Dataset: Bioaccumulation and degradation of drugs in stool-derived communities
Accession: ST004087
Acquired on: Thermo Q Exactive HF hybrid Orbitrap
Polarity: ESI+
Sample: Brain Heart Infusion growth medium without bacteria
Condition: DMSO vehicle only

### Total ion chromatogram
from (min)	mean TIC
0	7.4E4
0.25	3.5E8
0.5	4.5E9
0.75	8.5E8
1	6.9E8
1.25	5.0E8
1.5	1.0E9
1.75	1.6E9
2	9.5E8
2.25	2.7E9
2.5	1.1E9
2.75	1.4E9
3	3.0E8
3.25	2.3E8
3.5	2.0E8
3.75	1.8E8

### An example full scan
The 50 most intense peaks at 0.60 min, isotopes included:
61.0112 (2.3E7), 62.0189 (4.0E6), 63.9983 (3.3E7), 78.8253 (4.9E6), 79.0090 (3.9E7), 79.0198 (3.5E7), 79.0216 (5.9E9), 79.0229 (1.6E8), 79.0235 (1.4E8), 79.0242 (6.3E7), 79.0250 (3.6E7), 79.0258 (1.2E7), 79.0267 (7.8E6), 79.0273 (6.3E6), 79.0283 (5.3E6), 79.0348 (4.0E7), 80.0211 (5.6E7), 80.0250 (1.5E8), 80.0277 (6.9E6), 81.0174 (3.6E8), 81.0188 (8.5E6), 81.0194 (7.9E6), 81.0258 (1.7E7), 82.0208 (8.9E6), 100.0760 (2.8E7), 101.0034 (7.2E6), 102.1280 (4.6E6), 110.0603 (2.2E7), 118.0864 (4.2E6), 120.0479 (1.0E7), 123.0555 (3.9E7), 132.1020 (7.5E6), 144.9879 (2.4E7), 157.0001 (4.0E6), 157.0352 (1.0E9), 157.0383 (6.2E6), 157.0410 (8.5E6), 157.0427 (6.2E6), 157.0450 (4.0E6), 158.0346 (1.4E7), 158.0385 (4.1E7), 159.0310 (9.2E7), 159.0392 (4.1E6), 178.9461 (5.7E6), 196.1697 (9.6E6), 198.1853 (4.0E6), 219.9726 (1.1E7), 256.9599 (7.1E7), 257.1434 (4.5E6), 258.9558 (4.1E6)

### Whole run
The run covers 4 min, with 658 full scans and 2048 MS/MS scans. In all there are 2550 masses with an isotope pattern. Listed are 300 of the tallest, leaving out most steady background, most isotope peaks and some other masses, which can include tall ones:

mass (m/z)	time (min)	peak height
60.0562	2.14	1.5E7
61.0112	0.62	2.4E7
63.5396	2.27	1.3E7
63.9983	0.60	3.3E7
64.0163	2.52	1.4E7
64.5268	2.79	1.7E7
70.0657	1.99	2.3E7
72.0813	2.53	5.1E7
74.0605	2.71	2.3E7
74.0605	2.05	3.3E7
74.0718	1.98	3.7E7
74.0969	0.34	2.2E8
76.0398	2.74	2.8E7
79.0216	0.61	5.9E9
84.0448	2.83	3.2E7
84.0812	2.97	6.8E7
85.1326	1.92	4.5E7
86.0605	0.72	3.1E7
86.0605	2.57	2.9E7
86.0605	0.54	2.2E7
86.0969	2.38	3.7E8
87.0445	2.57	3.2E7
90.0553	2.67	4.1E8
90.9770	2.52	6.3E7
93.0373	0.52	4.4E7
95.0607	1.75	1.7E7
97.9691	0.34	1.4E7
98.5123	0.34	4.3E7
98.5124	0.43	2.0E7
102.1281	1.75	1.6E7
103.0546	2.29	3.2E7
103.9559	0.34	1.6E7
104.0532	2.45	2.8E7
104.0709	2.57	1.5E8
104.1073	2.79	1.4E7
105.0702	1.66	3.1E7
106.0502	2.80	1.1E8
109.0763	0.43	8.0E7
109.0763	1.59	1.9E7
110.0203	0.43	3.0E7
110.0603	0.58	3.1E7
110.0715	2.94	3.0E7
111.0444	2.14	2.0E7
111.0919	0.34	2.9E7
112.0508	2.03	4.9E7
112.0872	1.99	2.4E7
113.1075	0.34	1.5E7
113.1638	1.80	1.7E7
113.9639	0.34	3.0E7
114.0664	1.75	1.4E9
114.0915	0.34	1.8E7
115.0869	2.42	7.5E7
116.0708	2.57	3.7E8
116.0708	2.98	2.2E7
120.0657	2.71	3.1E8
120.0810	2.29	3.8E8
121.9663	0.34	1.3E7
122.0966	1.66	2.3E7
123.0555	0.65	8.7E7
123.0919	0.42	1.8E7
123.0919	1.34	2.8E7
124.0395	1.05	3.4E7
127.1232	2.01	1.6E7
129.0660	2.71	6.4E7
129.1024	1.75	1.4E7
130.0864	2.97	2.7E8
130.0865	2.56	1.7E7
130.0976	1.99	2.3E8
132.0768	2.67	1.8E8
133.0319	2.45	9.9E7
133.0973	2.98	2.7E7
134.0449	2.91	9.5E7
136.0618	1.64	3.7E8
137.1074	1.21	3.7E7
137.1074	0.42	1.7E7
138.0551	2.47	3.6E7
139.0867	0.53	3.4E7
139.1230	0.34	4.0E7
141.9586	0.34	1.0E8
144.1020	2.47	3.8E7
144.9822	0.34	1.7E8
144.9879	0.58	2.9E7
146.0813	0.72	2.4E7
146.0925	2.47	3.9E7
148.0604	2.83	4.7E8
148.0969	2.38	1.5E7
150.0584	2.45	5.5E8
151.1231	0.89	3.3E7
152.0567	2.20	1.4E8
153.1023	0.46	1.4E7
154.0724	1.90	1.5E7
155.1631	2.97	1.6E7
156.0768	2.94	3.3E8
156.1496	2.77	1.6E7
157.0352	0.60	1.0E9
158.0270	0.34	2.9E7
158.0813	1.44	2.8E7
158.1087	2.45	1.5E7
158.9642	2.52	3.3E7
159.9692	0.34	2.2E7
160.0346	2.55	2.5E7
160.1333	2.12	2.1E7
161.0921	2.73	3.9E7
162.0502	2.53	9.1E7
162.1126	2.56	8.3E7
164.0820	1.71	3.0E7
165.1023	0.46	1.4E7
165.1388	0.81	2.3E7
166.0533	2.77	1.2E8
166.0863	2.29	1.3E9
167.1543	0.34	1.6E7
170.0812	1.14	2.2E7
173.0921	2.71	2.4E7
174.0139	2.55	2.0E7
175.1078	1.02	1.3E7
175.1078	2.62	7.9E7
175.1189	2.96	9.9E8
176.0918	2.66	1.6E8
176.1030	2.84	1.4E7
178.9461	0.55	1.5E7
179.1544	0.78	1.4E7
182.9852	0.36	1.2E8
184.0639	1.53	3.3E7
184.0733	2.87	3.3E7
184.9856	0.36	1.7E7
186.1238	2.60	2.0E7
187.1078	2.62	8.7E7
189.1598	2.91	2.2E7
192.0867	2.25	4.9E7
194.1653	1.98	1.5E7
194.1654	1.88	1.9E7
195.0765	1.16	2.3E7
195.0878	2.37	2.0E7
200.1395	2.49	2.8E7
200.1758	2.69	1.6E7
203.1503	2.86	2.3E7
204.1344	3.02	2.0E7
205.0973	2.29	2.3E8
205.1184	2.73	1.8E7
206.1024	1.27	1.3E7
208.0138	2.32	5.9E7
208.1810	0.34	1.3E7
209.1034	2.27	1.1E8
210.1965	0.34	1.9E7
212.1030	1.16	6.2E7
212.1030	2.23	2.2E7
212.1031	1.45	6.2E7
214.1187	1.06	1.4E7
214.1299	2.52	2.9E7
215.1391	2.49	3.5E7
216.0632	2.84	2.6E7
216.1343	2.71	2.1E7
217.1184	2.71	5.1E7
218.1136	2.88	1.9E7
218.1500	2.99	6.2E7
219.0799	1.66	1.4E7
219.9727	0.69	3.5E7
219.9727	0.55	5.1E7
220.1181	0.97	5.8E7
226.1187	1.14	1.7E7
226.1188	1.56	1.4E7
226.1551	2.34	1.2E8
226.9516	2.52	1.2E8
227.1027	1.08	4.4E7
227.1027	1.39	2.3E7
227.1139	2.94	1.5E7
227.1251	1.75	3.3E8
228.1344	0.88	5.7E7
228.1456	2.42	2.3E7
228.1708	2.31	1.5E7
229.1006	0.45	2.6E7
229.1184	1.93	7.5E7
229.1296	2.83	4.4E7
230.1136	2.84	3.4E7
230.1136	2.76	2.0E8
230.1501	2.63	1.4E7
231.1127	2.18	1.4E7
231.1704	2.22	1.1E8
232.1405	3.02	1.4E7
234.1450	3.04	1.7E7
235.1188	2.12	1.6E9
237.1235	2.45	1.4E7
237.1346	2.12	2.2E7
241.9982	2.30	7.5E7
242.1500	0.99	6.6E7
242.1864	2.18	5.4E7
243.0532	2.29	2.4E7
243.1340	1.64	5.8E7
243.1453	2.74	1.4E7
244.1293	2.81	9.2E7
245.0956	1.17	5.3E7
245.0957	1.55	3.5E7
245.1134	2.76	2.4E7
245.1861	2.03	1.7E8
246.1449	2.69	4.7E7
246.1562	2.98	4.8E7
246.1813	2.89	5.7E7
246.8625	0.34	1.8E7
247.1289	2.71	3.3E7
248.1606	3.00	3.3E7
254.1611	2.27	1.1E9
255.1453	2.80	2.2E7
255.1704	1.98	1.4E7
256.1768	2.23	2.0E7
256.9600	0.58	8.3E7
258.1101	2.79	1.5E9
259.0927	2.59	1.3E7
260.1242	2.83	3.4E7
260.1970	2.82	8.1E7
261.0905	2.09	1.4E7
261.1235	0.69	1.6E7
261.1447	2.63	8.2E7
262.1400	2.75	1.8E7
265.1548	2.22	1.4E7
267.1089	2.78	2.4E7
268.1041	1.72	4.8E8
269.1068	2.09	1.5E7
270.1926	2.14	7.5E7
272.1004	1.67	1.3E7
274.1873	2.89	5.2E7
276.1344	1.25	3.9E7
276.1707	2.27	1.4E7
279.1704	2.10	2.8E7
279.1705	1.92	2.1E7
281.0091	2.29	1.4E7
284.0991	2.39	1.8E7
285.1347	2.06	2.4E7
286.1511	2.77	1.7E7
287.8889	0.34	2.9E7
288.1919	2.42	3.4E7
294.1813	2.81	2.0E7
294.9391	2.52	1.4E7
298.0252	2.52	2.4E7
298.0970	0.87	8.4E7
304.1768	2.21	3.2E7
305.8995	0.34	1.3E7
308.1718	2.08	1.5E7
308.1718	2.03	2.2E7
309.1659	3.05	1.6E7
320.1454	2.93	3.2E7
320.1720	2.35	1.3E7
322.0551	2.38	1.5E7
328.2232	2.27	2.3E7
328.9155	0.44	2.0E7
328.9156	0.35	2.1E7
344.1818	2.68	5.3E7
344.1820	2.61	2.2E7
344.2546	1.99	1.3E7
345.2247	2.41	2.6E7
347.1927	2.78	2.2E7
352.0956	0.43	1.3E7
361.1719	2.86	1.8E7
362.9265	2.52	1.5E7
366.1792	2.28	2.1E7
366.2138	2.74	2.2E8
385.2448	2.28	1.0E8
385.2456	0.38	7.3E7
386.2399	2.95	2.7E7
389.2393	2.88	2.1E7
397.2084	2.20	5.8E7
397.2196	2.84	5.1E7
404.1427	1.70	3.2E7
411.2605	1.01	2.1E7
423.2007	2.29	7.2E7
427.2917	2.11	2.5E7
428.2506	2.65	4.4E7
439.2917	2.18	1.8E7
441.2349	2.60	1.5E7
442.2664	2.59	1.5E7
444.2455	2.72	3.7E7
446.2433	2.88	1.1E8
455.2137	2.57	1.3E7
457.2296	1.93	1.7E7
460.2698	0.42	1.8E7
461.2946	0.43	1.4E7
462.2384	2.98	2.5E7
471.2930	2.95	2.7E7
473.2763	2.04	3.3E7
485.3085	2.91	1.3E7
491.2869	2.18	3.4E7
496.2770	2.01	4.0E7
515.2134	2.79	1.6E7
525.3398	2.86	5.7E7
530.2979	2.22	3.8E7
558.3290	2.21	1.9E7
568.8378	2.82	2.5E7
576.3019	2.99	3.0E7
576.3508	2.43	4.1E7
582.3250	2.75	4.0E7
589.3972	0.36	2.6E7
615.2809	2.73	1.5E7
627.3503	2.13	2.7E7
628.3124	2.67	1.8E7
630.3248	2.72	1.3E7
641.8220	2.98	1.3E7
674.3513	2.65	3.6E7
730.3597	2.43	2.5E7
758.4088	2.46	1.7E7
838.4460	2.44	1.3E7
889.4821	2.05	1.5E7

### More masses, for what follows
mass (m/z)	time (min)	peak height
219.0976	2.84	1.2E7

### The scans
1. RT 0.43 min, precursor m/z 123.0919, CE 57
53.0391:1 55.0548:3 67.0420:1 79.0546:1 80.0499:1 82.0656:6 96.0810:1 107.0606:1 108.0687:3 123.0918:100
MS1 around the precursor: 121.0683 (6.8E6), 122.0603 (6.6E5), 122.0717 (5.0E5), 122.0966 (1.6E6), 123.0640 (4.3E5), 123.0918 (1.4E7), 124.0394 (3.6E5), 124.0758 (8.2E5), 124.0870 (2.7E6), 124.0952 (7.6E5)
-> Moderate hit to 2,3,5-Trimethylpyrazine, Cc1cnc(C)c(C)n1; C7H10N2 as [M+H]+. The formula is firmer than the structure. Belongs to Organoheterocyclic compounds > Diazines.
Assigned peaks:
- 123.0918: C7H11N2+ precursor
- 108.0687: C6H8N2+•
- 96.0810: C6H10N+ loss of HCN
- 82.0656: C5H8N+ loss of C2H3N
- 80.0499: C5H6N+ loss of C2H5N
- 55.0548: C4H7+ loss of C3H4N2
- 53.0391: C4H5+ loss of C3H6N2

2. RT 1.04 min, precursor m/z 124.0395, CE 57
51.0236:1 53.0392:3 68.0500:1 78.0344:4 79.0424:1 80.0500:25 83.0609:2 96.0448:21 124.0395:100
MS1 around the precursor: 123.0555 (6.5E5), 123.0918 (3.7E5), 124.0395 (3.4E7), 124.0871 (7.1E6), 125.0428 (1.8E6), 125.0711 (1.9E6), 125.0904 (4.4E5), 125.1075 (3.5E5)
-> Level 2: nicotinic acid | C6H5NO2 | [M+H]+ | O=C(O)c1cccnc1 The spectrum does not separate it from Isonicotinic acid (O=C(O)c1ccncc1). (Pyridines and derivatives).
Assigned peaks:
- 124.0395: C6H6NO2+ precursor
- 96.0448: C5H6NO+ loss of CO
- 80.0500: C5H6N+ loss of CO2
- 78.0344: C5H4N+ loss of CH2O2
- 68.0500: C4H6N+ loss of C2O2
- 53.0392: C4H5+ loss of C2HNO2

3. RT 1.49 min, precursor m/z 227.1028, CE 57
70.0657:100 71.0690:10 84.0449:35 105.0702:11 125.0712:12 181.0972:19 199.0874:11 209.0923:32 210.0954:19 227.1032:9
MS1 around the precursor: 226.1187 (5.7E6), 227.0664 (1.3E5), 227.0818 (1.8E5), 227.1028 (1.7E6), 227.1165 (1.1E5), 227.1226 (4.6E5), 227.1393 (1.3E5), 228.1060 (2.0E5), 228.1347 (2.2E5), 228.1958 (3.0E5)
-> Tentatively Cyclo(Pro-Glu), O=C(O)CCC1NC(=O)C2CCCN2C1=O or a related isomer (C10H14N2O4, [M+H]+). (p = 0.62). Class: Carboxylic acids and derivatives.
Assigned peaks:
- 227.1032: C10H15N2O4+ precursor
- 209.0923: C10H13N2O3+ loss of H2O
- 181.0972: C9H13N2O2+ loss of CH2O2
- 125.0712: C6H9N2O+
- 105.0702: C8H9+
- 84.0449: C4H6NO+
- 70.0657: C4H8N+

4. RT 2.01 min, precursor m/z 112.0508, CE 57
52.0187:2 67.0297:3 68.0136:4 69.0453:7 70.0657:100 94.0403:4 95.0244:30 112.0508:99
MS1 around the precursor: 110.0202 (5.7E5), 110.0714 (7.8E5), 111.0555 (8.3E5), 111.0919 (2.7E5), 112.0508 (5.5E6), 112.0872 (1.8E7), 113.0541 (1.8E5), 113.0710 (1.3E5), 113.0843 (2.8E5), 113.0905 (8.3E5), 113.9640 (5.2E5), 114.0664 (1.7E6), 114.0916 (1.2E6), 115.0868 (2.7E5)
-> [M+H]+ of C4H5N3O, probably Cytosine, N=c1ccnc(O)[nH]1. The spectrum may be mixed.

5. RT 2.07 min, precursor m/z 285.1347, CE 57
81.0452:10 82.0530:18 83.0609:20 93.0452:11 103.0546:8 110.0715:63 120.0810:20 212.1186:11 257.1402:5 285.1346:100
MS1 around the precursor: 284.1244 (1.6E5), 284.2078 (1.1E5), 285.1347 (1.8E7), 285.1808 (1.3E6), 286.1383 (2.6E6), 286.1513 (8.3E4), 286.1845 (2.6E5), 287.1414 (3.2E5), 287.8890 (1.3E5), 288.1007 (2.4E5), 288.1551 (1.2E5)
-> Tentatively CYCLO(-HIS-PHE), O=C1NC(Cc2cnc[nH]2)C(=O)NC1Cc1ccccc1 or a related isomer (C15H16N4O2, [M+H]+). (p = 0.69). Class: Carboxylic acids and derivatives.
Assigned peaks:
- 285.1346: C15H17N4O2+ precursor
- 257.1402: C14H17N4O+ loss of CO
- 212.1186: C13H14N3+ loss of C2H3NO2
- 120.0810: C8H10N+
- 110.0715: C5H8N3+
- 103.0546: C8H7+
- 93.0452: C5H5N2+
- 83.0609: C4H7N2+
- 81.0452: C4H5N2+

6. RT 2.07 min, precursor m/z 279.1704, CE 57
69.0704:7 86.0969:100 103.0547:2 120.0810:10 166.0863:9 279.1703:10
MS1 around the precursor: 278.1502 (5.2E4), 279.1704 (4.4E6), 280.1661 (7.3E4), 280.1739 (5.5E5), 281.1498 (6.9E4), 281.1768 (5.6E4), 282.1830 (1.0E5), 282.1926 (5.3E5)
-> Tentatively H-Leu-Phe-OH, CC(C)CC(N)C(=O)NC(Cc1ccccc1)C(=O)O or a related isomer (C15H22N2O3, [M+H]+). (p = 0.52). Class: Carboxylic acids and derivatives.
Assigned peaks:
- 279.1703: C15H23N2O3+ precursor
- 166.0863: C9H12NO2+
- 120.0810: C8H10N+
- 86.0969: C5H12N+
- 69.0704: C5H9+

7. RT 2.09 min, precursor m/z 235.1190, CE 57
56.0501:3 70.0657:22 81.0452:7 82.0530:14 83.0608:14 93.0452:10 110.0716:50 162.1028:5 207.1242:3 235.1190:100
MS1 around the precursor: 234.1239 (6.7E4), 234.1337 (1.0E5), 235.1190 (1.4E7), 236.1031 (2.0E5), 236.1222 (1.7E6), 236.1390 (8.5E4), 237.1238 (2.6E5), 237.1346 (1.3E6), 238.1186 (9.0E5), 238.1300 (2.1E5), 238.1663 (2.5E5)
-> Cyclo(his-pro), C11H14N4O2, [M+H]+, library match (level 2). SMILES C1(Cc2cnc[nH]2)NC(=O)C2CCCN2C1=O. Belongs to Organic acids and derivatives > Carboxylic acids and derivatives.
Assigned peaks:
- 235.1190: C11H15N4O2+ precursor
- 207.1242: C10H15N4O+ loss of CO
- 162.1028: C9H12N3+ loss of C2H3NO2
- 110.0716: C5H8N3+ histidine immonium
- 93.0452: C5H5N2+
- 83.0608: C4H7N2+ (piece *Cc1cnc[nH]1)
- 81.0452: C4H5N2+ (piece *Cc1cnc[nH]1)
- 70.0657: C4H8N+ pyrrolinium (proline/pyrrolidine immonium)
- 56.0501: C3H6N+

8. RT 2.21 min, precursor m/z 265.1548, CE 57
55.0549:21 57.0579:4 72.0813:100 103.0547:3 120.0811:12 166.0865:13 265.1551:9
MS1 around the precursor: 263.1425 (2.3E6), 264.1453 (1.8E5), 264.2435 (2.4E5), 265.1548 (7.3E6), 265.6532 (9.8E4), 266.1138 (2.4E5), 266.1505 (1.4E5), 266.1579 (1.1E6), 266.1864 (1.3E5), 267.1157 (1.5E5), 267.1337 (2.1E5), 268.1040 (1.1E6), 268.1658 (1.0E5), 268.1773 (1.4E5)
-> Putatively Valylphenylalanine (C14H20N2O3, [M+H]+): CC(C)C(N)C(=O)NC(Cc1ccccc1)C(=O)O. Compound class: Carboxylic acids and derivatives.
Assigned peaks:
- 265.1551: C14H21N2O3+ precursor
- 166.0865: C9H12NO2+ (piece *NC(Cc1ccccc1)C(=O)O)
- 120.0811: C8H10N+ phenylalanine immonium
- 103.0547: C8H7+
- 72.0813: C4H10N+ valine immonium
- 55.0549: C4H7+

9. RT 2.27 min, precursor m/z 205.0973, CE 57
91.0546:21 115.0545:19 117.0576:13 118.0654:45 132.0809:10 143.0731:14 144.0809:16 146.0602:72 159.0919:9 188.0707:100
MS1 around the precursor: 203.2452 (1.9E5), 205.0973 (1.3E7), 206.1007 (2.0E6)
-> C11H12N2O2, seen as [M+H]+. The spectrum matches Tryptophan, C(N)(Cc1c[nH]c2ccccc12)C(=O)O (MSI level 2). (Indoles and derivatives).
Assigned peaks:
- 188.0707: C11H10NO2+ loss of NH3
- 159.0919: C10H11N2+ tryptophan immonium
- 146.0602: C9H8NO+ loss of C2H5NO
- 144.0809: C10H10N+ loss of CH3NO2
- 143.0731: C10H9N+•
- 132.0809: C9H10N+ (piece *Cc1c[nH]c2ccccc12)
- 118.0654: C8H8N+ (piece *c1c[nH]c2ccccc12)
- 117.0576: C8H7N+•
- 115.0545: C9H7+ loss of C2H6N2O2
- 91.0546: C7H7+

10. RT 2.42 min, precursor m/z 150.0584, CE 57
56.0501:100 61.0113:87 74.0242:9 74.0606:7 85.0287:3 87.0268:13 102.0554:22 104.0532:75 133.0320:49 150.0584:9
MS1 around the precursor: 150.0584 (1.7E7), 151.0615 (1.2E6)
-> Level 2: Methionine | C5H11NO2S | [M+H]+ | CSCCC(N)C(=O)O. Compound class: Organic acids and derivatives / Carboxylic acids and derivatives.
Assigned peaks:
- 150.0584: C5H12NO2S+ precursor
- 133.0320: C5H9O2S+ loss of NH3
- 104.0532: C4H10NS+ loss of CH2O2
- 102.0554: C4H8NO2+ loss of CH4S
- 87.0268: C4H7S+ loss of CH5NO2
- 85.0287: C4H5O2+
- 74.0606: C3H8NO+ loss of C2H4OS
- 74.0242: C2H4NO2+ loss of C3H8S
- 61.0113: C2H5S+ loss of C3H7NO2
- 56.0501: C3H6N+ loss of C2H6O2S

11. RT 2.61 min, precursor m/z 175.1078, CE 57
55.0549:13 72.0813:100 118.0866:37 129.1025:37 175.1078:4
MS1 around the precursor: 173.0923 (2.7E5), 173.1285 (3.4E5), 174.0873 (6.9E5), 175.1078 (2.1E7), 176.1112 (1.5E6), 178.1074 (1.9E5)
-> [M+H]+ of Gly-Val (C7H14N2O3); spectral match. CC(C)C(N=C(O)CN)C(=O)O. Class: Organic acids and derivatives / Carboxylic acids and derivatives.
Assigned peaks:
- 175.1078: C7H15N2O3+ precursor
- 129.1025: C6H13N2O+ loss of CH2O2
- 118.0866: C5H12NO2+ loss of C2H3NO
- 72.0813: C4H10N+ valine immonium
- 55.0549: C4H7+

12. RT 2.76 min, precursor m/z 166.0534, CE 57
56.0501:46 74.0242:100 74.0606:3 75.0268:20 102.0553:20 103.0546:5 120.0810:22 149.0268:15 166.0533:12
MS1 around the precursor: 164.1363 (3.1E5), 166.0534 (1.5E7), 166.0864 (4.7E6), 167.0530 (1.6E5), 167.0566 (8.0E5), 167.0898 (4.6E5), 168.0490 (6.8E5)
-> Level 2: Methionine sulfoxide | C5H11NO3S | [M+H]+ | CS(=O)CCC(N)C(=O)O. Compound class: Organic acids and derivatives > Carboxylic acids and derivatives.
Assigned peaks:
- 166.0533: C5H12NO3S+ precursor
- 149.0268: C5H9O3S+ loss of NH3
- 102.0553: C4H8NO2+ (piece *CCC(N)C(=O)O)
- 74.0606: C3H8NO+ loss of C2H4O2S
- 74.0242: C2H4NO2+ loss of C3H8OS
- 56.0501: C3H6N+

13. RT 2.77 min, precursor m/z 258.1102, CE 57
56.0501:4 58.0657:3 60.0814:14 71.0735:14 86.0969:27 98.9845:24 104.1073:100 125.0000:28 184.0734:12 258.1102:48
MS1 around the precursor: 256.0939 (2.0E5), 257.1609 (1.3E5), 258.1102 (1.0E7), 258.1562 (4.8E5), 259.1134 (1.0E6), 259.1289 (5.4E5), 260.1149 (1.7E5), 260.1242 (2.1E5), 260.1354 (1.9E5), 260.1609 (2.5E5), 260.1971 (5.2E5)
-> Level 2: Glycero-3-phosphocholine | C8H20NO6P | [M+H]+ | C[N+](C)(C)CCOP(=O)([O-])OCC(O)CO. (Glycerophospholipids).
Assigned peaks:
- 258.1102: C8H21NO6P+ precursor
- 184.0734: C5H15NO4P+ loss of C3H6O2
- 125.0000: C2H6O4P+
- 104.1073: C5H14NO+
- 98.9845: H4O4P+
- 86.0969: C5H12N+
- 60.0814: C3H10N+
- 58.0657: C3H8N+
- 56.0501: C3H6N+

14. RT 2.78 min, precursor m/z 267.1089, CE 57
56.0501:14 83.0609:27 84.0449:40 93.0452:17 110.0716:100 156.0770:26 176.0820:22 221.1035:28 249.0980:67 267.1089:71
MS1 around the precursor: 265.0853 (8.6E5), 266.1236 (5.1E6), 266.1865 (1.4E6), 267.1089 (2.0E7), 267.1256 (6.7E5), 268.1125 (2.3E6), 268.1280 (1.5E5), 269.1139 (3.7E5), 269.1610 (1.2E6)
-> Tentatively O=C1CCC(C(=O)NC(Cc2cnc[nH]2)C(=O)O)N1 or a related isomer (C11H14N4O4, [M+H]+). (p = 0.62). Class: Carboxylic acids and derivatives.
Assigned peaks:
- 267.1089: C11H15N4O4+ precursor
- 249.0980: C11H13N4O3+ loss of H2O
- 221.1035: C10H13N4O2+ loss of CH2O2
- 176.0820: C9H10N3O+ loss of C2H5NO3
- 156.0770: C6H10N3O2+
- 110.0716: C5H8N3+
- 93.0452: C5H5N2+
- 84.0449: C4H6NO+
- 83.0609: C4H7N2+
- 56.0501: C3H6N+

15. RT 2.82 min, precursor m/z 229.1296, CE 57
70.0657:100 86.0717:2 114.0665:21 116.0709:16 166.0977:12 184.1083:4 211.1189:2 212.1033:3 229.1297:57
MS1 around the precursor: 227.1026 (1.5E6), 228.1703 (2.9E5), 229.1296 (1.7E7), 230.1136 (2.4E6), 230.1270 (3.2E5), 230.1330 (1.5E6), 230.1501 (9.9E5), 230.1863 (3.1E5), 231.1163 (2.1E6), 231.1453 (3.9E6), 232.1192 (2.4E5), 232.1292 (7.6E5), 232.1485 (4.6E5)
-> Formula C9H16N4O3, ion [M+H]+. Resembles N(delta)-(5-Methyl-4-oxo-2-imidazolin-2-yl)ornithine (CC1N=C(NCCCC(N)C(=O)O)NC1=O) but not peak for peak; possibly an isomer. Ambiguous: Cc1[nH]c(NCCCC(N)C(=O)O)nc1O fits too. (Organic acids and derivatives / Carboxylic acids and derivatives).
Assigned peaks:
- 229.1297: C9H17N4O3+ precursor
- 212.1033: C9H14N3O3+ loss of NH3
- 211.1189: C9H15N4O2+ loss of H2O
- 184.1083: C8H14N3O2+ loss of CH3NO
- 166.0977: C8H12N3O+ loss of CH5NO2
- 116.0709: C5H10NO2+
- 114.0665: C4H8N3O+
- 86.0717: C3H8N3+
- 70.0657: C4H8N+

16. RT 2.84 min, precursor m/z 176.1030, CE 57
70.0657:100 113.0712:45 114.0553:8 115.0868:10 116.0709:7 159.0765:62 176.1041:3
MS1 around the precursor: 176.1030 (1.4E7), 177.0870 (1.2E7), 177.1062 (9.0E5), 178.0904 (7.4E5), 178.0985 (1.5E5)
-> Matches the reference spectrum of Citrulline. Formula C6H13N3O3, ion [M+H]+, structure OC(=O)C(N)CCCNC(N)=O. Compound class: Organic acids and derivatives > Carboxylic acids and derivatives.
Assigned peaks:
- 176.1041: C6H14N3O3+ precursor
- 159.0765: C6H11N2O3+ loss of NH3
- 116.0709: C5H10NO2+ (piece *CCCC(N)C(=O)O)
- 115.0868: C5H11N2O+ loss of CH3NO2
- 114.0553: C5H8NO2+ loss of CH6N2O
- 113.0712: C5H9N2O+ loss of CH5NO2
- 70.0657: C4H8N+

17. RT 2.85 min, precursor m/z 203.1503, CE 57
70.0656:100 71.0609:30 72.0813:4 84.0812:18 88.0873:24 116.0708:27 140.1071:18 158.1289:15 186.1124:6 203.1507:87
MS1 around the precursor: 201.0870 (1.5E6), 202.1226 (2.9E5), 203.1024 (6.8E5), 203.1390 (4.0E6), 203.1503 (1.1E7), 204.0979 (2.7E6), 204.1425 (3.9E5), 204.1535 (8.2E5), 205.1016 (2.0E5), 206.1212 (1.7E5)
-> [M+H]+ of C8H18N4O2; best candidate, uncertain: Symmetric dimethylarginine, CN=C(NC)NCCCC(N)C(=O)O. (p = 0.63). Class: Carboxylic acids and derivatives.
Assigned peaks:
- 203.1507: C8H19N4O2+ precursor
- 158.1289: C7H16N3O+ loss of CH3NO
- 116.0708: C5H10NO2+ loss of C3H9N3
- 88.0873: C3H10N3+
- 84.0812: C5H10N+
- 72.0813: C4H10N+
- 71.0609: C3H7N2+
- 70.0656: C4H8N+
Candidates for C8H18N4O2 [M+H]+, with the chance of each:
- Symmetric dimethylarginine, CN=C(NC)NCCCC(N)C(=O)O (0.63)
- N,N-dimethylarginine, [H]N=C(NCCCC(N)C(=O)O)N(C)C (0.03)
- something else (0.34)

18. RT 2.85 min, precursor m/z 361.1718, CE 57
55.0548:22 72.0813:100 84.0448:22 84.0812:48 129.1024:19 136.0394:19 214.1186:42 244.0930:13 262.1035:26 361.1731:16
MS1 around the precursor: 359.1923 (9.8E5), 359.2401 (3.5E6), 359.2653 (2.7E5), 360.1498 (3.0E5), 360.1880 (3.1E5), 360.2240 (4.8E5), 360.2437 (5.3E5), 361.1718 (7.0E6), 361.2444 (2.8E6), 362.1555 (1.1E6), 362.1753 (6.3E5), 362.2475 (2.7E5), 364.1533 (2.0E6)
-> Tentatively Val-Asn-Glu, CC(C)C(N)C(=O)NC(CC(N)=O)C(=O)NC(CCC(=O)O)C(=O)O or a related isomer (C14H24N4O7, [M+H]+). (p = 0.59).
Assigned peaks:
- 361.1731: C14H25N4O7+ precursor
- 262.1035: C9H16N3O6+ loss of C5H9NO
- 244.0930: C9H14N3O5+
- 214.1186: C9H16N3O3+
- 136.0394: C7H6NO2+
- 129.1024: C6H13N2O+
- 84.0812: C5H10N+
- 84.0448: C4H6NO+
- 72.0813: C4H10N+
- 55.0548: C4H7+

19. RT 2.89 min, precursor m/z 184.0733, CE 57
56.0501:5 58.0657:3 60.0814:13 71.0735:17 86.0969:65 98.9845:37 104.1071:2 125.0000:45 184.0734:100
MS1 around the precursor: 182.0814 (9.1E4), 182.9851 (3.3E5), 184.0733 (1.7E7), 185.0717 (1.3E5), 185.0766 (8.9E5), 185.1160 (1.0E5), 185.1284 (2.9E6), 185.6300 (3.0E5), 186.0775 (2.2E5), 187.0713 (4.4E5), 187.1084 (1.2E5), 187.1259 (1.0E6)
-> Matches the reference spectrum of Phosphocholine. Formula C5H15NO4P, ion [M]+, structure C[N+](C)(C)CCOP(=O)(O)O. Class: Organic nitrogen compounds / Organonitrogen compounds.
Assigned peaks:
- 184.0734: C5H15NO4P+ precursor
- 125.0000: C2H6O4P+ loss of C3H9N
- 104.1071: C5H14NO+ choline
- 98.9845: H4O4P+ loss of C5H11N
- 86.0969: C5H12N+ loss of H3PO4
- 60.0814: C3H10N+ protonated trimethylamine
- 58.0657: C3H8N+ dimethyliminium
- 56.0501: C3H6N+

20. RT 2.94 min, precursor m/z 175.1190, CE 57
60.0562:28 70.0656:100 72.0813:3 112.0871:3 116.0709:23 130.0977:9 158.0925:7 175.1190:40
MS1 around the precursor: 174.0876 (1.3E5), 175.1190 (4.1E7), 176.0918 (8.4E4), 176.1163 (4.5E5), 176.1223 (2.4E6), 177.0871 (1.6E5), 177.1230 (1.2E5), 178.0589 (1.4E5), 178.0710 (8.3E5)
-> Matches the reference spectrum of Arginine. Formula C6H14N4O2, ion [M+H]+, structure N=C(N)NCCCC(N)C(=O)O. (Organic acids and derivatives > Carboxylic acids and derivatives).
Assigned peaks:
- 175.1190: C6H15N4O2+ precursor
- 158.0925: C6H12N3O2+ loss of NH3
- 130.0977: C5H12N3O+ loss of CH3NO
- 116.0709: C5H10NO2+ (piece *CCCC(N)C(=O)O)
- 112.0871: C5H10N3+ loss of CH5NO2
- 72.0813: C4H10N+
- 70.0656: C4H8N+

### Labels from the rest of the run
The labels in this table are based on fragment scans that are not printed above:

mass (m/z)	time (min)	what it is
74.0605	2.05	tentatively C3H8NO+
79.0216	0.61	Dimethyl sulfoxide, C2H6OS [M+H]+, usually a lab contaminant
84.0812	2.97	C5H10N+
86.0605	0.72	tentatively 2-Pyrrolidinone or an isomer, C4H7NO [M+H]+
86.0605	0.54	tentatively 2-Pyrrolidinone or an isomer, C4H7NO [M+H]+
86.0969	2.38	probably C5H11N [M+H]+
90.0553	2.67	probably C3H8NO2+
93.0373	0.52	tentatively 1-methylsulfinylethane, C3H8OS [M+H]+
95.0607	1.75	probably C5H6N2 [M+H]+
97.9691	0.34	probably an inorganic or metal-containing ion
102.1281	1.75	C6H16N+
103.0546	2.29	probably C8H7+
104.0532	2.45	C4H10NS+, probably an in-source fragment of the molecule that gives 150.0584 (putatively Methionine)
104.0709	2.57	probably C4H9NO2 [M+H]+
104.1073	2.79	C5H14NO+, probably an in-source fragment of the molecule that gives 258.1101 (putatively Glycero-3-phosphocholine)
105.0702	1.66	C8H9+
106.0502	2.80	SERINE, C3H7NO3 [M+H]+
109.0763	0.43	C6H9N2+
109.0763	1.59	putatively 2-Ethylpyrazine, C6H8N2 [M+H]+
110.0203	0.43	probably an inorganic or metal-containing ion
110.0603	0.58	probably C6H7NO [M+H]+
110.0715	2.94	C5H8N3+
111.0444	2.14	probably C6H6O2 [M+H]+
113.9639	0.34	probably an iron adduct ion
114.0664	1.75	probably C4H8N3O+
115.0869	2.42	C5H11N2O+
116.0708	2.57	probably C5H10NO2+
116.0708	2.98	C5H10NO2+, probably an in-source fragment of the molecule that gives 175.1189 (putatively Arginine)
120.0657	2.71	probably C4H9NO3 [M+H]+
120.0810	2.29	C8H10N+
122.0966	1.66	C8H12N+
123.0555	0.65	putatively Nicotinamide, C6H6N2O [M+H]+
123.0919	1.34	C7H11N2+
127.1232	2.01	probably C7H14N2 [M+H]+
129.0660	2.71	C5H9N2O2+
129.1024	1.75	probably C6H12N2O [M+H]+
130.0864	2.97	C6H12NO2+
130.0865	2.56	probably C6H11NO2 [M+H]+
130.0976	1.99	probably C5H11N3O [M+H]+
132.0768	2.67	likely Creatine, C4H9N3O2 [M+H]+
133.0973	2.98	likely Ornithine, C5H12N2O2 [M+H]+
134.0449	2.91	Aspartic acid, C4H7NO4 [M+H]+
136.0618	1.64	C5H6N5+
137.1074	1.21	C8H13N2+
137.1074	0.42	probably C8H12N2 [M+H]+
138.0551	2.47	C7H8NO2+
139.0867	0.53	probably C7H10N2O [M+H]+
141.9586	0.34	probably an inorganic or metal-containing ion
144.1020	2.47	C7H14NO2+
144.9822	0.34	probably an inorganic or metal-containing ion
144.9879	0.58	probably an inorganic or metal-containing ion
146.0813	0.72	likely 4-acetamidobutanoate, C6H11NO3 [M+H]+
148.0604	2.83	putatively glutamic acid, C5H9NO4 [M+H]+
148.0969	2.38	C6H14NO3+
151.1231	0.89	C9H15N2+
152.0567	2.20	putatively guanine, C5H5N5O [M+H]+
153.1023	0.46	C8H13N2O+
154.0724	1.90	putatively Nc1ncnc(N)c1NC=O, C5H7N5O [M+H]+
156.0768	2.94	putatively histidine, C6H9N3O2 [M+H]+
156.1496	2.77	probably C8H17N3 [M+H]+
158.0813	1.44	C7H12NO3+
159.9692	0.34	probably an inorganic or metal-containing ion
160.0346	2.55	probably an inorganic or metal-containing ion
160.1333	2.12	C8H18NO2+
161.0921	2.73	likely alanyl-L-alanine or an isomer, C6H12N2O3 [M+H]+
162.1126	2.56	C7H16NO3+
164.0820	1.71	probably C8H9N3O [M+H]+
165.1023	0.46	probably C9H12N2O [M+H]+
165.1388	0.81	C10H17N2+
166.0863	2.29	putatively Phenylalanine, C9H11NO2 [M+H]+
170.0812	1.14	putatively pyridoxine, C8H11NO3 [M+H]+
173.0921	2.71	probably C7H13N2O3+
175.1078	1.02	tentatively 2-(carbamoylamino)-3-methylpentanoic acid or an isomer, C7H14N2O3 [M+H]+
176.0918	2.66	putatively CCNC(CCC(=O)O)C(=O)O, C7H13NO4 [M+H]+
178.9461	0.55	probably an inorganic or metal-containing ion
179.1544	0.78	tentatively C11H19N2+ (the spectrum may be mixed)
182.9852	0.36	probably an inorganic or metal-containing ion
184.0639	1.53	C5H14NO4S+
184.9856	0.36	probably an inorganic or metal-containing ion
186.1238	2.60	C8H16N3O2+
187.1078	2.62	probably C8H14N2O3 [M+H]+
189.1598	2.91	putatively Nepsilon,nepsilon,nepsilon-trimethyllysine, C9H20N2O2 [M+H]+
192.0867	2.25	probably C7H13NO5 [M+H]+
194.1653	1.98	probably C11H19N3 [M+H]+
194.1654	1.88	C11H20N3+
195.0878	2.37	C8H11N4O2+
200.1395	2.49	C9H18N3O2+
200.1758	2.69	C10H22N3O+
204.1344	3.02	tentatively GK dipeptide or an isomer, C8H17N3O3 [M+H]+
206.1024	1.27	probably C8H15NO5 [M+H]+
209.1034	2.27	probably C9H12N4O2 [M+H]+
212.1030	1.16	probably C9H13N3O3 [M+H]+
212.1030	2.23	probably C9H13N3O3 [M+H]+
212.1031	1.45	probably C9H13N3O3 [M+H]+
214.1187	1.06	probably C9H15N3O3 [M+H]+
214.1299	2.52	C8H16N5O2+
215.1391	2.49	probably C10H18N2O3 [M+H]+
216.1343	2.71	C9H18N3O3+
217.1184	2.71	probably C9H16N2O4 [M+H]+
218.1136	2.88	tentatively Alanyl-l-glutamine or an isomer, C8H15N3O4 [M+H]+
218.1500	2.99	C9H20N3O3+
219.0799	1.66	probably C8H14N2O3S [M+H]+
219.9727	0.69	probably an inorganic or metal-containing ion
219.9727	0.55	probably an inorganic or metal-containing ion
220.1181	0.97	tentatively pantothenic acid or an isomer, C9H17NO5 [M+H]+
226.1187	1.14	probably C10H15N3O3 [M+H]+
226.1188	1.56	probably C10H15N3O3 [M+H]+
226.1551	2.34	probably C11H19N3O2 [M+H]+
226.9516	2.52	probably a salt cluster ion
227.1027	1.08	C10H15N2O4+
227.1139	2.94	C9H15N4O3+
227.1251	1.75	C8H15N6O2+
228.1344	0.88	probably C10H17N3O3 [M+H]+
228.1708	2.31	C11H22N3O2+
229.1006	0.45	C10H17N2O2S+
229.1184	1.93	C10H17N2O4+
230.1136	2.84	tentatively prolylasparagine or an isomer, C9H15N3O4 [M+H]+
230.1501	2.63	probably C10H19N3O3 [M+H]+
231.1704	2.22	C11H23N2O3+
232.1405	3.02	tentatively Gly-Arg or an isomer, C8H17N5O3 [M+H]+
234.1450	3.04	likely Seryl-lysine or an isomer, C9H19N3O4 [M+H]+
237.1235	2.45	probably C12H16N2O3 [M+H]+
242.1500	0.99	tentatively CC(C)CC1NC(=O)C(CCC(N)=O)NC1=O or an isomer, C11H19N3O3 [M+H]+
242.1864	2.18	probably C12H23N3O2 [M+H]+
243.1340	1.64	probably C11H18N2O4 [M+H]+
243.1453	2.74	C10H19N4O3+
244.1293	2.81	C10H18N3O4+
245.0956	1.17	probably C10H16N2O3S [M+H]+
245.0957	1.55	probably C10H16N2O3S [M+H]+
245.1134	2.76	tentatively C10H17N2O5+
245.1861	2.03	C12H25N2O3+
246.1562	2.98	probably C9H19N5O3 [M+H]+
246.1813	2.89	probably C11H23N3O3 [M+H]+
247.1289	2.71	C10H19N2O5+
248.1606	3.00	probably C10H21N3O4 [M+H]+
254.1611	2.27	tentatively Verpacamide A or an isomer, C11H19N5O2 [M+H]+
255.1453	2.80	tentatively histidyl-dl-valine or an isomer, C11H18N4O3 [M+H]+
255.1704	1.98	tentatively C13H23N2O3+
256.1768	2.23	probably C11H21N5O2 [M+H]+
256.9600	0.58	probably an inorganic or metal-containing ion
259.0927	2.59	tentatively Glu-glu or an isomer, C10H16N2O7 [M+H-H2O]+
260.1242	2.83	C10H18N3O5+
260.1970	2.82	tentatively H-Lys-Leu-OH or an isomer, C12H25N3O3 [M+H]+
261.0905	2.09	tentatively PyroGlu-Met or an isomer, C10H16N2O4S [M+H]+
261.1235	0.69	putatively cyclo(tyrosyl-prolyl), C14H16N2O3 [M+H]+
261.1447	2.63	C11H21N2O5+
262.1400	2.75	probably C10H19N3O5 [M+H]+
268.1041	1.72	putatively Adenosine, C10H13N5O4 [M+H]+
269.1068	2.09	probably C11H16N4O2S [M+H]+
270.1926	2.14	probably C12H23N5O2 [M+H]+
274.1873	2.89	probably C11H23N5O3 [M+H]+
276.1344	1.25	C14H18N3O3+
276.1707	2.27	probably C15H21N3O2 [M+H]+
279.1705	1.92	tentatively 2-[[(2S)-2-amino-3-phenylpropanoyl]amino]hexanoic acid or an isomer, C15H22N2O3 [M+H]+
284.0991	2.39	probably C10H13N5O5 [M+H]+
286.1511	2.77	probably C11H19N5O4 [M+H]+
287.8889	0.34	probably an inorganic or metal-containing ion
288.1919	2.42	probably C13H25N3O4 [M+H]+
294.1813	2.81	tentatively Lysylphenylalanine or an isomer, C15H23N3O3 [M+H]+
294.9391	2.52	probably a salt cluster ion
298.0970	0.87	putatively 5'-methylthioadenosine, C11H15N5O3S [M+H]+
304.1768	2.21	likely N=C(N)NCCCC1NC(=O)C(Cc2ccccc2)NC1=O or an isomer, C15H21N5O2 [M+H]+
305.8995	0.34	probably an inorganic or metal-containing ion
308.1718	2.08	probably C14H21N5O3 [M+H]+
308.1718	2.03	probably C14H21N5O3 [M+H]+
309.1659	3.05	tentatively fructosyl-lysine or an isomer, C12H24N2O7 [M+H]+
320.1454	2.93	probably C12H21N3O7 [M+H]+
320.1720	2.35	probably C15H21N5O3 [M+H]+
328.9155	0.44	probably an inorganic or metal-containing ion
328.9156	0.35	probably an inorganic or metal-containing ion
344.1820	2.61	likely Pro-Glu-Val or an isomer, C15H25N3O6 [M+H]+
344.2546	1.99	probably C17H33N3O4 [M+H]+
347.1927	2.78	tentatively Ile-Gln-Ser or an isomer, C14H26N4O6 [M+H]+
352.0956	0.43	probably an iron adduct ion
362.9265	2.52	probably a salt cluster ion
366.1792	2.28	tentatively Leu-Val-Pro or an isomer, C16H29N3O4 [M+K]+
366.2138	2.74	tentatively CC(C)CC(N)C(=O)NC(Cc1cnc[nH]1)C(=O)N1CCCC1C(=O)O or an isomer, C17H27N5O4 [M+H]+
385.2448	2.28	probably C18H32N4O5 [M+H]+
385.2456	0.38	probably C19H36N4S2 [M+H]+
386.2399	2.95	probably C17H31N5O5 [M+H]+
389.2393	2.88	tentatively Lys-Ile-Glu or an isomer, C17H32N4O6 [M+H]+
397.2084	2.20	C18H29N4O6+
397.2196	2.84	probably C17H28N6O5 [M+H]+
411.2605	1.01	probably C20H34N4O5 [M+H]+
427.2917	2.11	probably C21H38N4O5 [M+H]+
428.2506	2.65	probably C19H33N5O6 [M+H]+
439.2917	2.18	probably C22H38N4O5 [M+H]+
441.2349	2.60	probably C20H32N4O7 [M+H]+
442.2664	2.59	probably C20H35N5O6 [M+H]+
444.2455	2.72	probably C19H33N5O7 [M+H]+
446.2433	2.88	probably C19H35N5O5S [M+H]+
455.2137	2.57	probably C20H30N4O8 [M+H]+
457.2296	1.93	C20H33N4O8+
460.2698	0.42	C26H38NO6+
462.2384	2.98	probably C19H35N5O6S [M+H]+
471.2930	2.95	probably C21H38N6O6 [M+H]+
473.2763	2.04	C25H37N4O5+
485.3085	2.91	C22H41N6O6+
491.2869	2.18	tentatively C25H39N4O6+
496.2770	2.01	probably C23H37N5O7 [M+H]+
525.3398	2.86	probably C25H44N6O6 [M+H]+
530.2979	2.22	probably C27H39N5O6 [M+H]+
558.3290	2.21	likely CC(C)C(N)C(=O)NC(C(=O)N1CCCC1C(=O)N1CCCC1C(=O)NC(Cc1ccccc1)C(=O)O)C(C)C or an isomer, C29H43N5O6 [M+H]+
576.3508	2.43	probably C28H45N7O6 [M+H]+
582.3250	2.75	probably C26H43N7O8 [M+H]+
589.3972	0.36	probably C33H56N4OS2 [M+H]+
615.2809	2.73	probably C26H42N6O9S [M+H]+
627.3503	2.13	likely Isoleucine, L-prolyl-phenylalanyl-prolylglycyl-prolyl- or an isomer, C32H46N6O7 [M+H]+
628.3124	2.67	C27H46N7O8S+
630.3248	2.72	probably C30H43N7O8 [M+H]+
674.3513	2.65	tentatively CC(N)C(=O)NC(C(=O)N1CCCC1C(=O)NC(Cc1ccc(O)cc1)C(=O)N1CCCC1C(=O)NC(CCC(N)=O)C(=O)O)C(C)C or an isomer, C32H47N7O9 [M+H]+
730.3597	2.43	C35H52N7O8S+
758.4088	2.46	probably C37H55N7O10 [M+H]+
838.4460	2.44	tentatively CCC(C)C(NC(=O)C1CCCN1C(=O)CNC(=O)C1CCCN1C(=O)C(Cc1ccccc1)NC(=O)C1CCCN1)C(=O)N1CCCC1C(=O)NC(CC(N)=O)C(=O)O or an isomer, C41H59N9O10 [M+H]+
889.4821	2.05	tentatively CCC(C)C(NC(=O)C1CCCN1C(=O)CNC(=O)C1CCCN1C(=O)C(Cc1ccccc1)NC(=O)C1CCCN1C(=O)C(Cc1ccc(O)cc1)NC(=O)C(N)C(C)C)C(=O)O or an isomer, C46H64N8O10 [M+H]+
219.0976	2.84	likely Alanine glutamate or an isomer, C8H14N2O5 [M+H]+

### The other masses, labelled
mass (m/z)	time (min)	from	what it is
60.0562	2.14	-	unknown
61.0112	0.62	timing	probably [M+H-H2O]+ of the molecule that gives 79.0216 (Dimethyl sulfoxide), usually a lab contaminant
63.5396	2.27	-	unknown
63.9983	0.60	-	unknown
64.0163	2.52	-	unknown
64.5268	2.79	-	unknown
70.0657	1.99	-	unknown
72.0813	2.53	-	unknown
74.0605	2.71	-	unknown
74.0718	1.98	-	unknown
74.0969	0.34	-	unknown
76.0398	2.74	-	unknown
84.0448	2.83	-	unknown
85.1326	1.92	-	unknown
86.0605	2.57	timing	probably [M+H-H2O]+ of the molecule that gives 104.0709 (C4H9NO2)
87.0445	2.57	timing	probably [M+H-NH3]+ of the molecule that gives 104.0709 (C4H9NO2)
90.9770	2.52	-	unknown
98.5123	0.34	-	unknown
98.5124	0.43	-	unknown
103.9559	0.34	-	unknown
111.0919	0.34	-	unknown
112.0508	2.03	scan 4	likely Cytosine, C4H5N3O [M+H]+ (the spectrum may be mixed)
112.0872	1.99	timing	probably [M+H-H2O]+ of the molecule that gives 130.0976 (C5H11N3O)
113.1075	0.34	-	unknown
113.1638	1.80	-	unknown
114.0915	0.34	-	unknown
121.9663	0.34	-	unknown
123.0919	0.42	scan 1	tentatively 2,3,5-Trimethylpyrazine or an isomer, C7H10N2 [M+H]+
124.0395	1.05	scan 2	putatively nicotinic acid or an isomer, C6H5NO2 [M+H]+
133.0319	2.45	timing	probably [M+H-NH3]+ of the molecule that gives 150.0584 (putatively Methionine)
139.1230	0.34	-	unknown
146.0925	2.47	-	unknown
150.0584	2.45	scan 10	putatively Methionine, C5H11NO2S [M+H]+
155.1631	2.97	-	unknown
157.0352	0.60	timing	probably [2M+H]+ of the molecule that gives 79.0216 (Dimethyl sulfoxide), usually a lab contaminant
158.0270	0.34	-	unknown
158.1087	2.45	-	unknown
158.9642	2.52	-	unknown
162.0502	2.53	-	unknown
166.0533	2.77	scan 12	putatively Methionine sulfoxide, C5H11NO3S [M+H]+
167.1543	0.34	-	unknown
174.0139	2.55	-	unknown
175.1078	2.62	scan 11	putatively Gly-Val, C7H14N2O3 [M+H]+
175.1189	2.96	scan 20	putatively Arginine, C6H14N4O2 [M+H]+
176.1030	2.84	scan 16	putatively Citrulline, C6H13N3O3 [M+H]+
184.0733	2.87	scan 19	putatively Phosphocholine, C5H15NO4P [M]+
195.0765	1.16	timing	probably [M+H-NH3]+ of the molecule that gives 212.1030 (C9H13N3O3)
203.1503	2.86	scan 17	tentatively Symmetric dimethylarginine, C8H18N4O2 [M+H]+
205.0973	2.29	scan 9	putatively Tryptophan, C11H12N2O2 [M+H]+
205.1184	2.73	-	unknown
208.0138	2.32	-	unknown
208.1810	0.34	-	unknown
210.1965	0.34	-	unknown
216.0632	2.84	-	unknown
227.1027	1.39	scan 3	tentatively Cyclo(Pro-Glu) or an isomer, C10H14N2O4 [M+H]+
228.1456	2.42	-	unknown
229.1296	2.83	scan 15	tentatively N(delta)-(5-Methyl-4-oxo-2-imidazolin-2-yl)ornithine or an isomer, C9H16N4O3 [M+H]+
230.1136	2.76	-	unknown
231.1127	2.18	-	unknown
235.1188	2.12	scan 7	putatively Cyclo(his-pro), C11H14N4O2 [M+H]+
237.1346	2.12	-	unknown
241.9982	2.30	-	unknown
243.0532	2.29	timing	probably [M+K]+ of the molecule that gives 205.0973 (putatively Tryptophan)
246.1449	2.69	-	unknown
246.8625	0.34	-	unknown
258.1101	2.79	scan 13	putatively Glycero-3-phosphocholine, C8H20NO6P [M+H]+
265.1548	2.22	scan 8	putatively Valylphenylalanine, C14H20N2O3 [M+H]+
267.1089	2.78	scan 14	tentatively O=C1CCC(C(=O)NC(Cc2cnc[nH]2)C(=O)O)N1 or an isomer, C11H14N4O4 [M+H]+
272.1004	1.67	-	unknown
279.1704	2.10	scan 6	tentatively H-Leu-Phe-OH or an isomer, C15H22N2O3 [M+H]+
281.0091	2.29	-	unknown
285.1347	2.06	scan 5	tentatively CYCLO(-HIS-PHE) or an isomer, C15H16N4O2 [M+H]+
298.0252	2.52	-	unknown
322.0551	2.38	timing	probably [M+K]+ of the molecule that gives 284.0991 (C10H13N5O5)
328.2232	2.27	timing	probably [M+H]+ of the molecule that gives 366.1792 (tentatively Leu-Val-Pro or an isomer)
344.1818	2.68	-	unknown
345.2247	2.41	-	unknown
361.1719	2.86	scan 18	tentatively Val-Asn-Glu or an isomer, C14H24N4O7 [M+H]+
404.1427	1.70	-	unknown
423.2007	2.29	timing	probably [M+K]+ of the molecule that gives 385.2448 (C18H32N4O5)
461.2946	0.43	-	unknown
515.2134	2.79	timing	probably [2M+H]+ of the molecule that gives 258.1101 (putatively Glycero-3-phosphocholine)
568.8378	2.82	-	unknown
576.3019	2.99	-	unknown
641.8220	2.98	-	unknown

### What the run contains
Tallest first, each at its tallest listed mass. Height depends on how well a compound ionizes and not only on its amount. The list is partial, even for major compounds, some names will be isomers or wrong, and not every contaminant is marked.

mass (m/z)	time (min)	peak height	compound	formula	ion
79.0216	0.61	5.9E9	Dimethyl sulfoxide, usually a lab contaminant	C2H6OS	[M+H]+
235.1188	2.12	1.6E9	putatively Cyclo(his-pro)	C11H14N4O2	[M+H]+
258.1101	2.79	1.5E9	putatively Glycero-3-phosphocholine	C8H20NO6P	[M+H]+
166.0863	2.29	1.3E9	putatively Phenylalanine	C9H11NO2	[M+H]+
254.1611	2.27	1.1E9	tentatively Verpacamide A or an isomer	C11H19N5O2	[M+H]+
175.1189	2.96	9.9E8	putatively Arginine	C6H14N4O2	[M+H]+
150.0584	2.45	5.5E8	putatively Methionine	C5H11NO2S	[M+H]+
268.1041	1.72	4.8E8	putatively Adenosine	C10H13N5O4	[M+H]+
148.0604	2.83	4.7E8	putatively glutamic acid	C5H9NO4	[M+H]+
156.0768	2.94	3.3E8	putatively histidine	C6H9N3O2	[M+H]+
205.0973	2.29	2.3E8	putatively Tryptophan	C11H12N2O2	[M+H]+
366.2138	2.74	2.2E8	tentatively CC(C)CC(N)C(=O)NC(Cc1cnc[nH]1)C(=O)N1CCCC1C(=O)O or an isomer	C17H27N5O4	[M+H]+
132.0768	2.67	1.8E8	likely Creatine	C4H9N3O2	[M+H]+
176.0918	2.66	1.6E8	putatively CCNC(CCC(=O)O)C(=O)O	C7H13NO4	[M+H]+
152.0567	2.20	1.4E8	putatively guanine	C5H5N5O	[M+H]+
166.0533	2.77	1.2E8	putatively Methionine sulfoxide	C5H11NO3S	[M+H]+
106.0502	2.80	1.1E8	SERINE	C3H7NO3	[M+H]+
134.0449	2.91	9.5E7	Aspartic acid	C4H7NO4	[M+H]+
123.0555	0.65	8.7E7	putatively Nicotinamide	C6H6N2O	[M+H]+
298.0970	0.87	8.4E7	putatively 5'-methylthioadenosine	C11H15N5O3S	[M+H]+
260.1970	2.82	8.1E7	tentatively H-Lys-Leu-OH or an isomer	C12H25N3O3	[M+H]+
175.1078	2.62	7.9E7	putatively Gly-Val	C7H14N2O3	[M+H]+
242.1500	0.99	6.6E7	tentatively CC(C)CC1NC(=O)C(CCC(N)=O)NC1=O or an isomer	C11H19N3O3	[M+H]+
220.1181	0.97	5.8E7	tentatively pantothenic acid or an isomer	C9H17NO5	[M+H]+
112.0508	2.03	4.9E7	likely Cytosine (the spectrum may be mixed)	C4H5N3O	[M+H]+
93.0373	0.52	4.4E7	tentatively 1-methylsulfinylethane	C3H8OS	[M+H]+
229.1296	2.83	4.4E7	tentatively N(delta)-(5-Methyl-4-oxo-2-imidazolin-2-yl)ornithine or an isomer	C9H16N4O3	[M+H]+
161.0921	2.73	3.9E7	likely alanyl-L-alanine or an isomer	C6H12N2O3	[M+H]+
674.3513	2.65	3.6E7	tentatively CC(N)C(=O)NC(C(=O)N1CCCC1C(=O)NC(Cc1ccc(O)cc1)C(=O)N1CCCC1C(=O)NC(CCC(N)=O)C(=O)O)C(C)C or an isomer	C32H47N7O9	[M+H]+
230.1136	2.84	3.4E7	tentatively prolylasparagine or an isomer	C9H15N3O4	[M+H]+
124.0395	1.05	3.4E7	putatively nicotinic acid or an isomer	C6H5NO2	[M+H]+
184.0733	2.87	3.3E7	putatively Phosphocholine	C5H15NO4P	[M]+
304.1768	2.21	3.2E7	likely N=C(N)NCCCC1NC(=O)C(Cc2ccccc2)NC1=O or an isomer	C15H21N5O2	[M+H]+
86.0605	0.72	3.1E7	tentatively 2-Pyrrolidinone or an isomer	C4H7NO	[M+H]+
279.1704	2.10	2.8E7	tentatively H-Leu-Phe-OH or an isomer	C15H22N2O3	[M+H]+
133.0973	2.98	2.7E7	likely Ornithine	C5H12N2O2	[M+H]+
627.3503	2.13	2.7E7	likely Isoleucine, L-prolyl-phenylalanyl-prolylglycyl-prolyl- or an isomer	C32H46N6O7	[M+H]+
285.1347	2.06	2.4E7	tentatively CYCLO(-HIS-PHE) or an isomer	C15H16N4O2	[M+H]+
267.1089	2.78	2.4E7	tentatively O=C1CCC(C(=O)NC(Cc2cnc[nH]2)C(=O)O)N1 or an isomer	C11H14N4O4	[M+H]+
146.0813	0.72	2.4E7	likely 4-acetamidobutanoate	C6H11NO3	[M+H]+
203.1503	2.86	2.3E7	tentatively Symmetric dimethylarginine	C8H18N4O2	[M+H]+
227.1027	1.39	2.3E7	tentatively Cyclo(Pro-Glu) or an isomer	C10H14N2O4	[M+H]+
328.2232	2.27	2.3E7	tentatively Leu-Val-Pro or an isomer	C16H29N3O4	probably [M+H]+
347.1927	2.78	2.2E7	tentatively Ile-Gln-Ser or an isomer	C14H26N4O6	[M+H]+
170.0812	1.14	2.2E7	putatively pyridoxine	C8H11NO3	[M+H]+
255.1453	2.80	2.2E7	tentatively histidyl-dl-valine or an isomer	C11H18N4O3	[M+H]+
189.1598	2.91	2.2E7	putatively Nepsilon,nepsilon,nepsilon-trimethyllysine	C9H20N2O2	[M+H]+
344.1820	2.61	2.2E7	likely Pro-Glu-Val or an isomer	C15H25N3O6	[M+H]+
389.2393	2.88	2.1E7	tentatively Lys-Ile-Glu or an isomer	C17H32N4O6	[M+H]+
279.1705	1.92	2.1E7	tentatively 2-[[(2S)-2-amino-3-phenylpropanoyl]amino]hexanoic acid or an isomer	C15H22N2O3	[M+H]+
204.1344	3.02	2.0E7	tentatively GK dipeptide or an isomer	C8H17N3O3	[M+H]+
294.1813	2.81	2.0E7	tentatively Lysylphenylalanine or an isomer	C15H23N3O3	[M+H]+
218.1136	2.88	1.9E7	tentatively Alanyl-l-glutamine or an isomer	C8H15N3O4	[M+H]+
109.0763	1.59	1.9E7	putatively 2-Ethylpyrazine	C6H8N2	[M+H]+
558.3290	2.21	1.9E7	likely CC(C)C(N)C(=O)NC(C(=O)N1CCCC1C(=O)N1CCCC1C(=O)NC(Cc1ccccc1)C(=O)O)C(C)C or an isomer	C29H43N5O6	[M+H]+
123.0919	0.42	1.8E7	tentatively 2,3,5-Trimethylpyrazine or an isomer	C7H10N2	[M+H]+
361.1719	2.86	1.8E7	tentatively Val-Asn-Glu or an isomer	C14H24N4O7	[M+H]+
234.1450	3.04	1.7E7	likely Seryl-lysine or an isomer	C9H19N3O4	[M+H]+
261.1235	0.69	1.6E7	putatively cyclo(tyrosyl-prolyl)	C14H16N2O3	[M+H]+
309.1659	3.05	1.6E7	tentatively fructosyl-lysine or an isomer	C12H24N2O7	[M+H]+
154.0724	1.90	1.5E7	putatively Nc1ncnc(N)c1NC=O	C5H7N5O	[M+H]+
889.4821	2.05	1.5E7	tentatively CCC(C)C(NC(=O)C1CCCN1C(=O)CNC(=O)C1CCCN1C(=O)C(Cc1ccccc1)NC(=O)C1CCCN1C(=O)C(Cc1ccc(O)cc1)NC(=O)C(N)C(C)C)C(=O)O or an isomer	C46H64N8O10	[M+H]+
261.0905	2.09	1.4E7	tentatively PyroGlu-Met or an isomer	C10H16N2O4S	[M+H]+
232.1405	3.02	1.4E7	tentatively Gly-Arg or an isomer	C8H17N5O3	[M+H]+
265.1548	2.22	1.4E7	putatively Valylphenylalanine	C14H20N2O3	[M+H]+
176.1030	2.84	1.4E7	putatively Citrulline	C6H13N3O3	[M+H]+
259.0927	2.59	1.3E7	tentatively Glu-glu or an isomer	C10H16N2O7	[M+H-H2O]+
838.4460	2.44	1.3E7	tentatively CCC(C)C(NC(=O)C1CCCN1C(=O)CNC(=O)C1CCCN1C(=O)C(Cc1ccccc1)NC(=O)C1CCCN1)C(=O)N1CCCC1C(=O)NC(CC(N)=O)C(=O)O or an isomer	C41H59N9O10	[M+H]+
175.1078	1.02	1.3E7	tentatively 2-(carbamoylamino)-3-methylpentanoic acid or an isomer	C7H14N2O3	[M+H]+
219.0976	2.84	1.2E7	likely Alanine glutamate or an isomer	C8H14N2O5	[M+H]+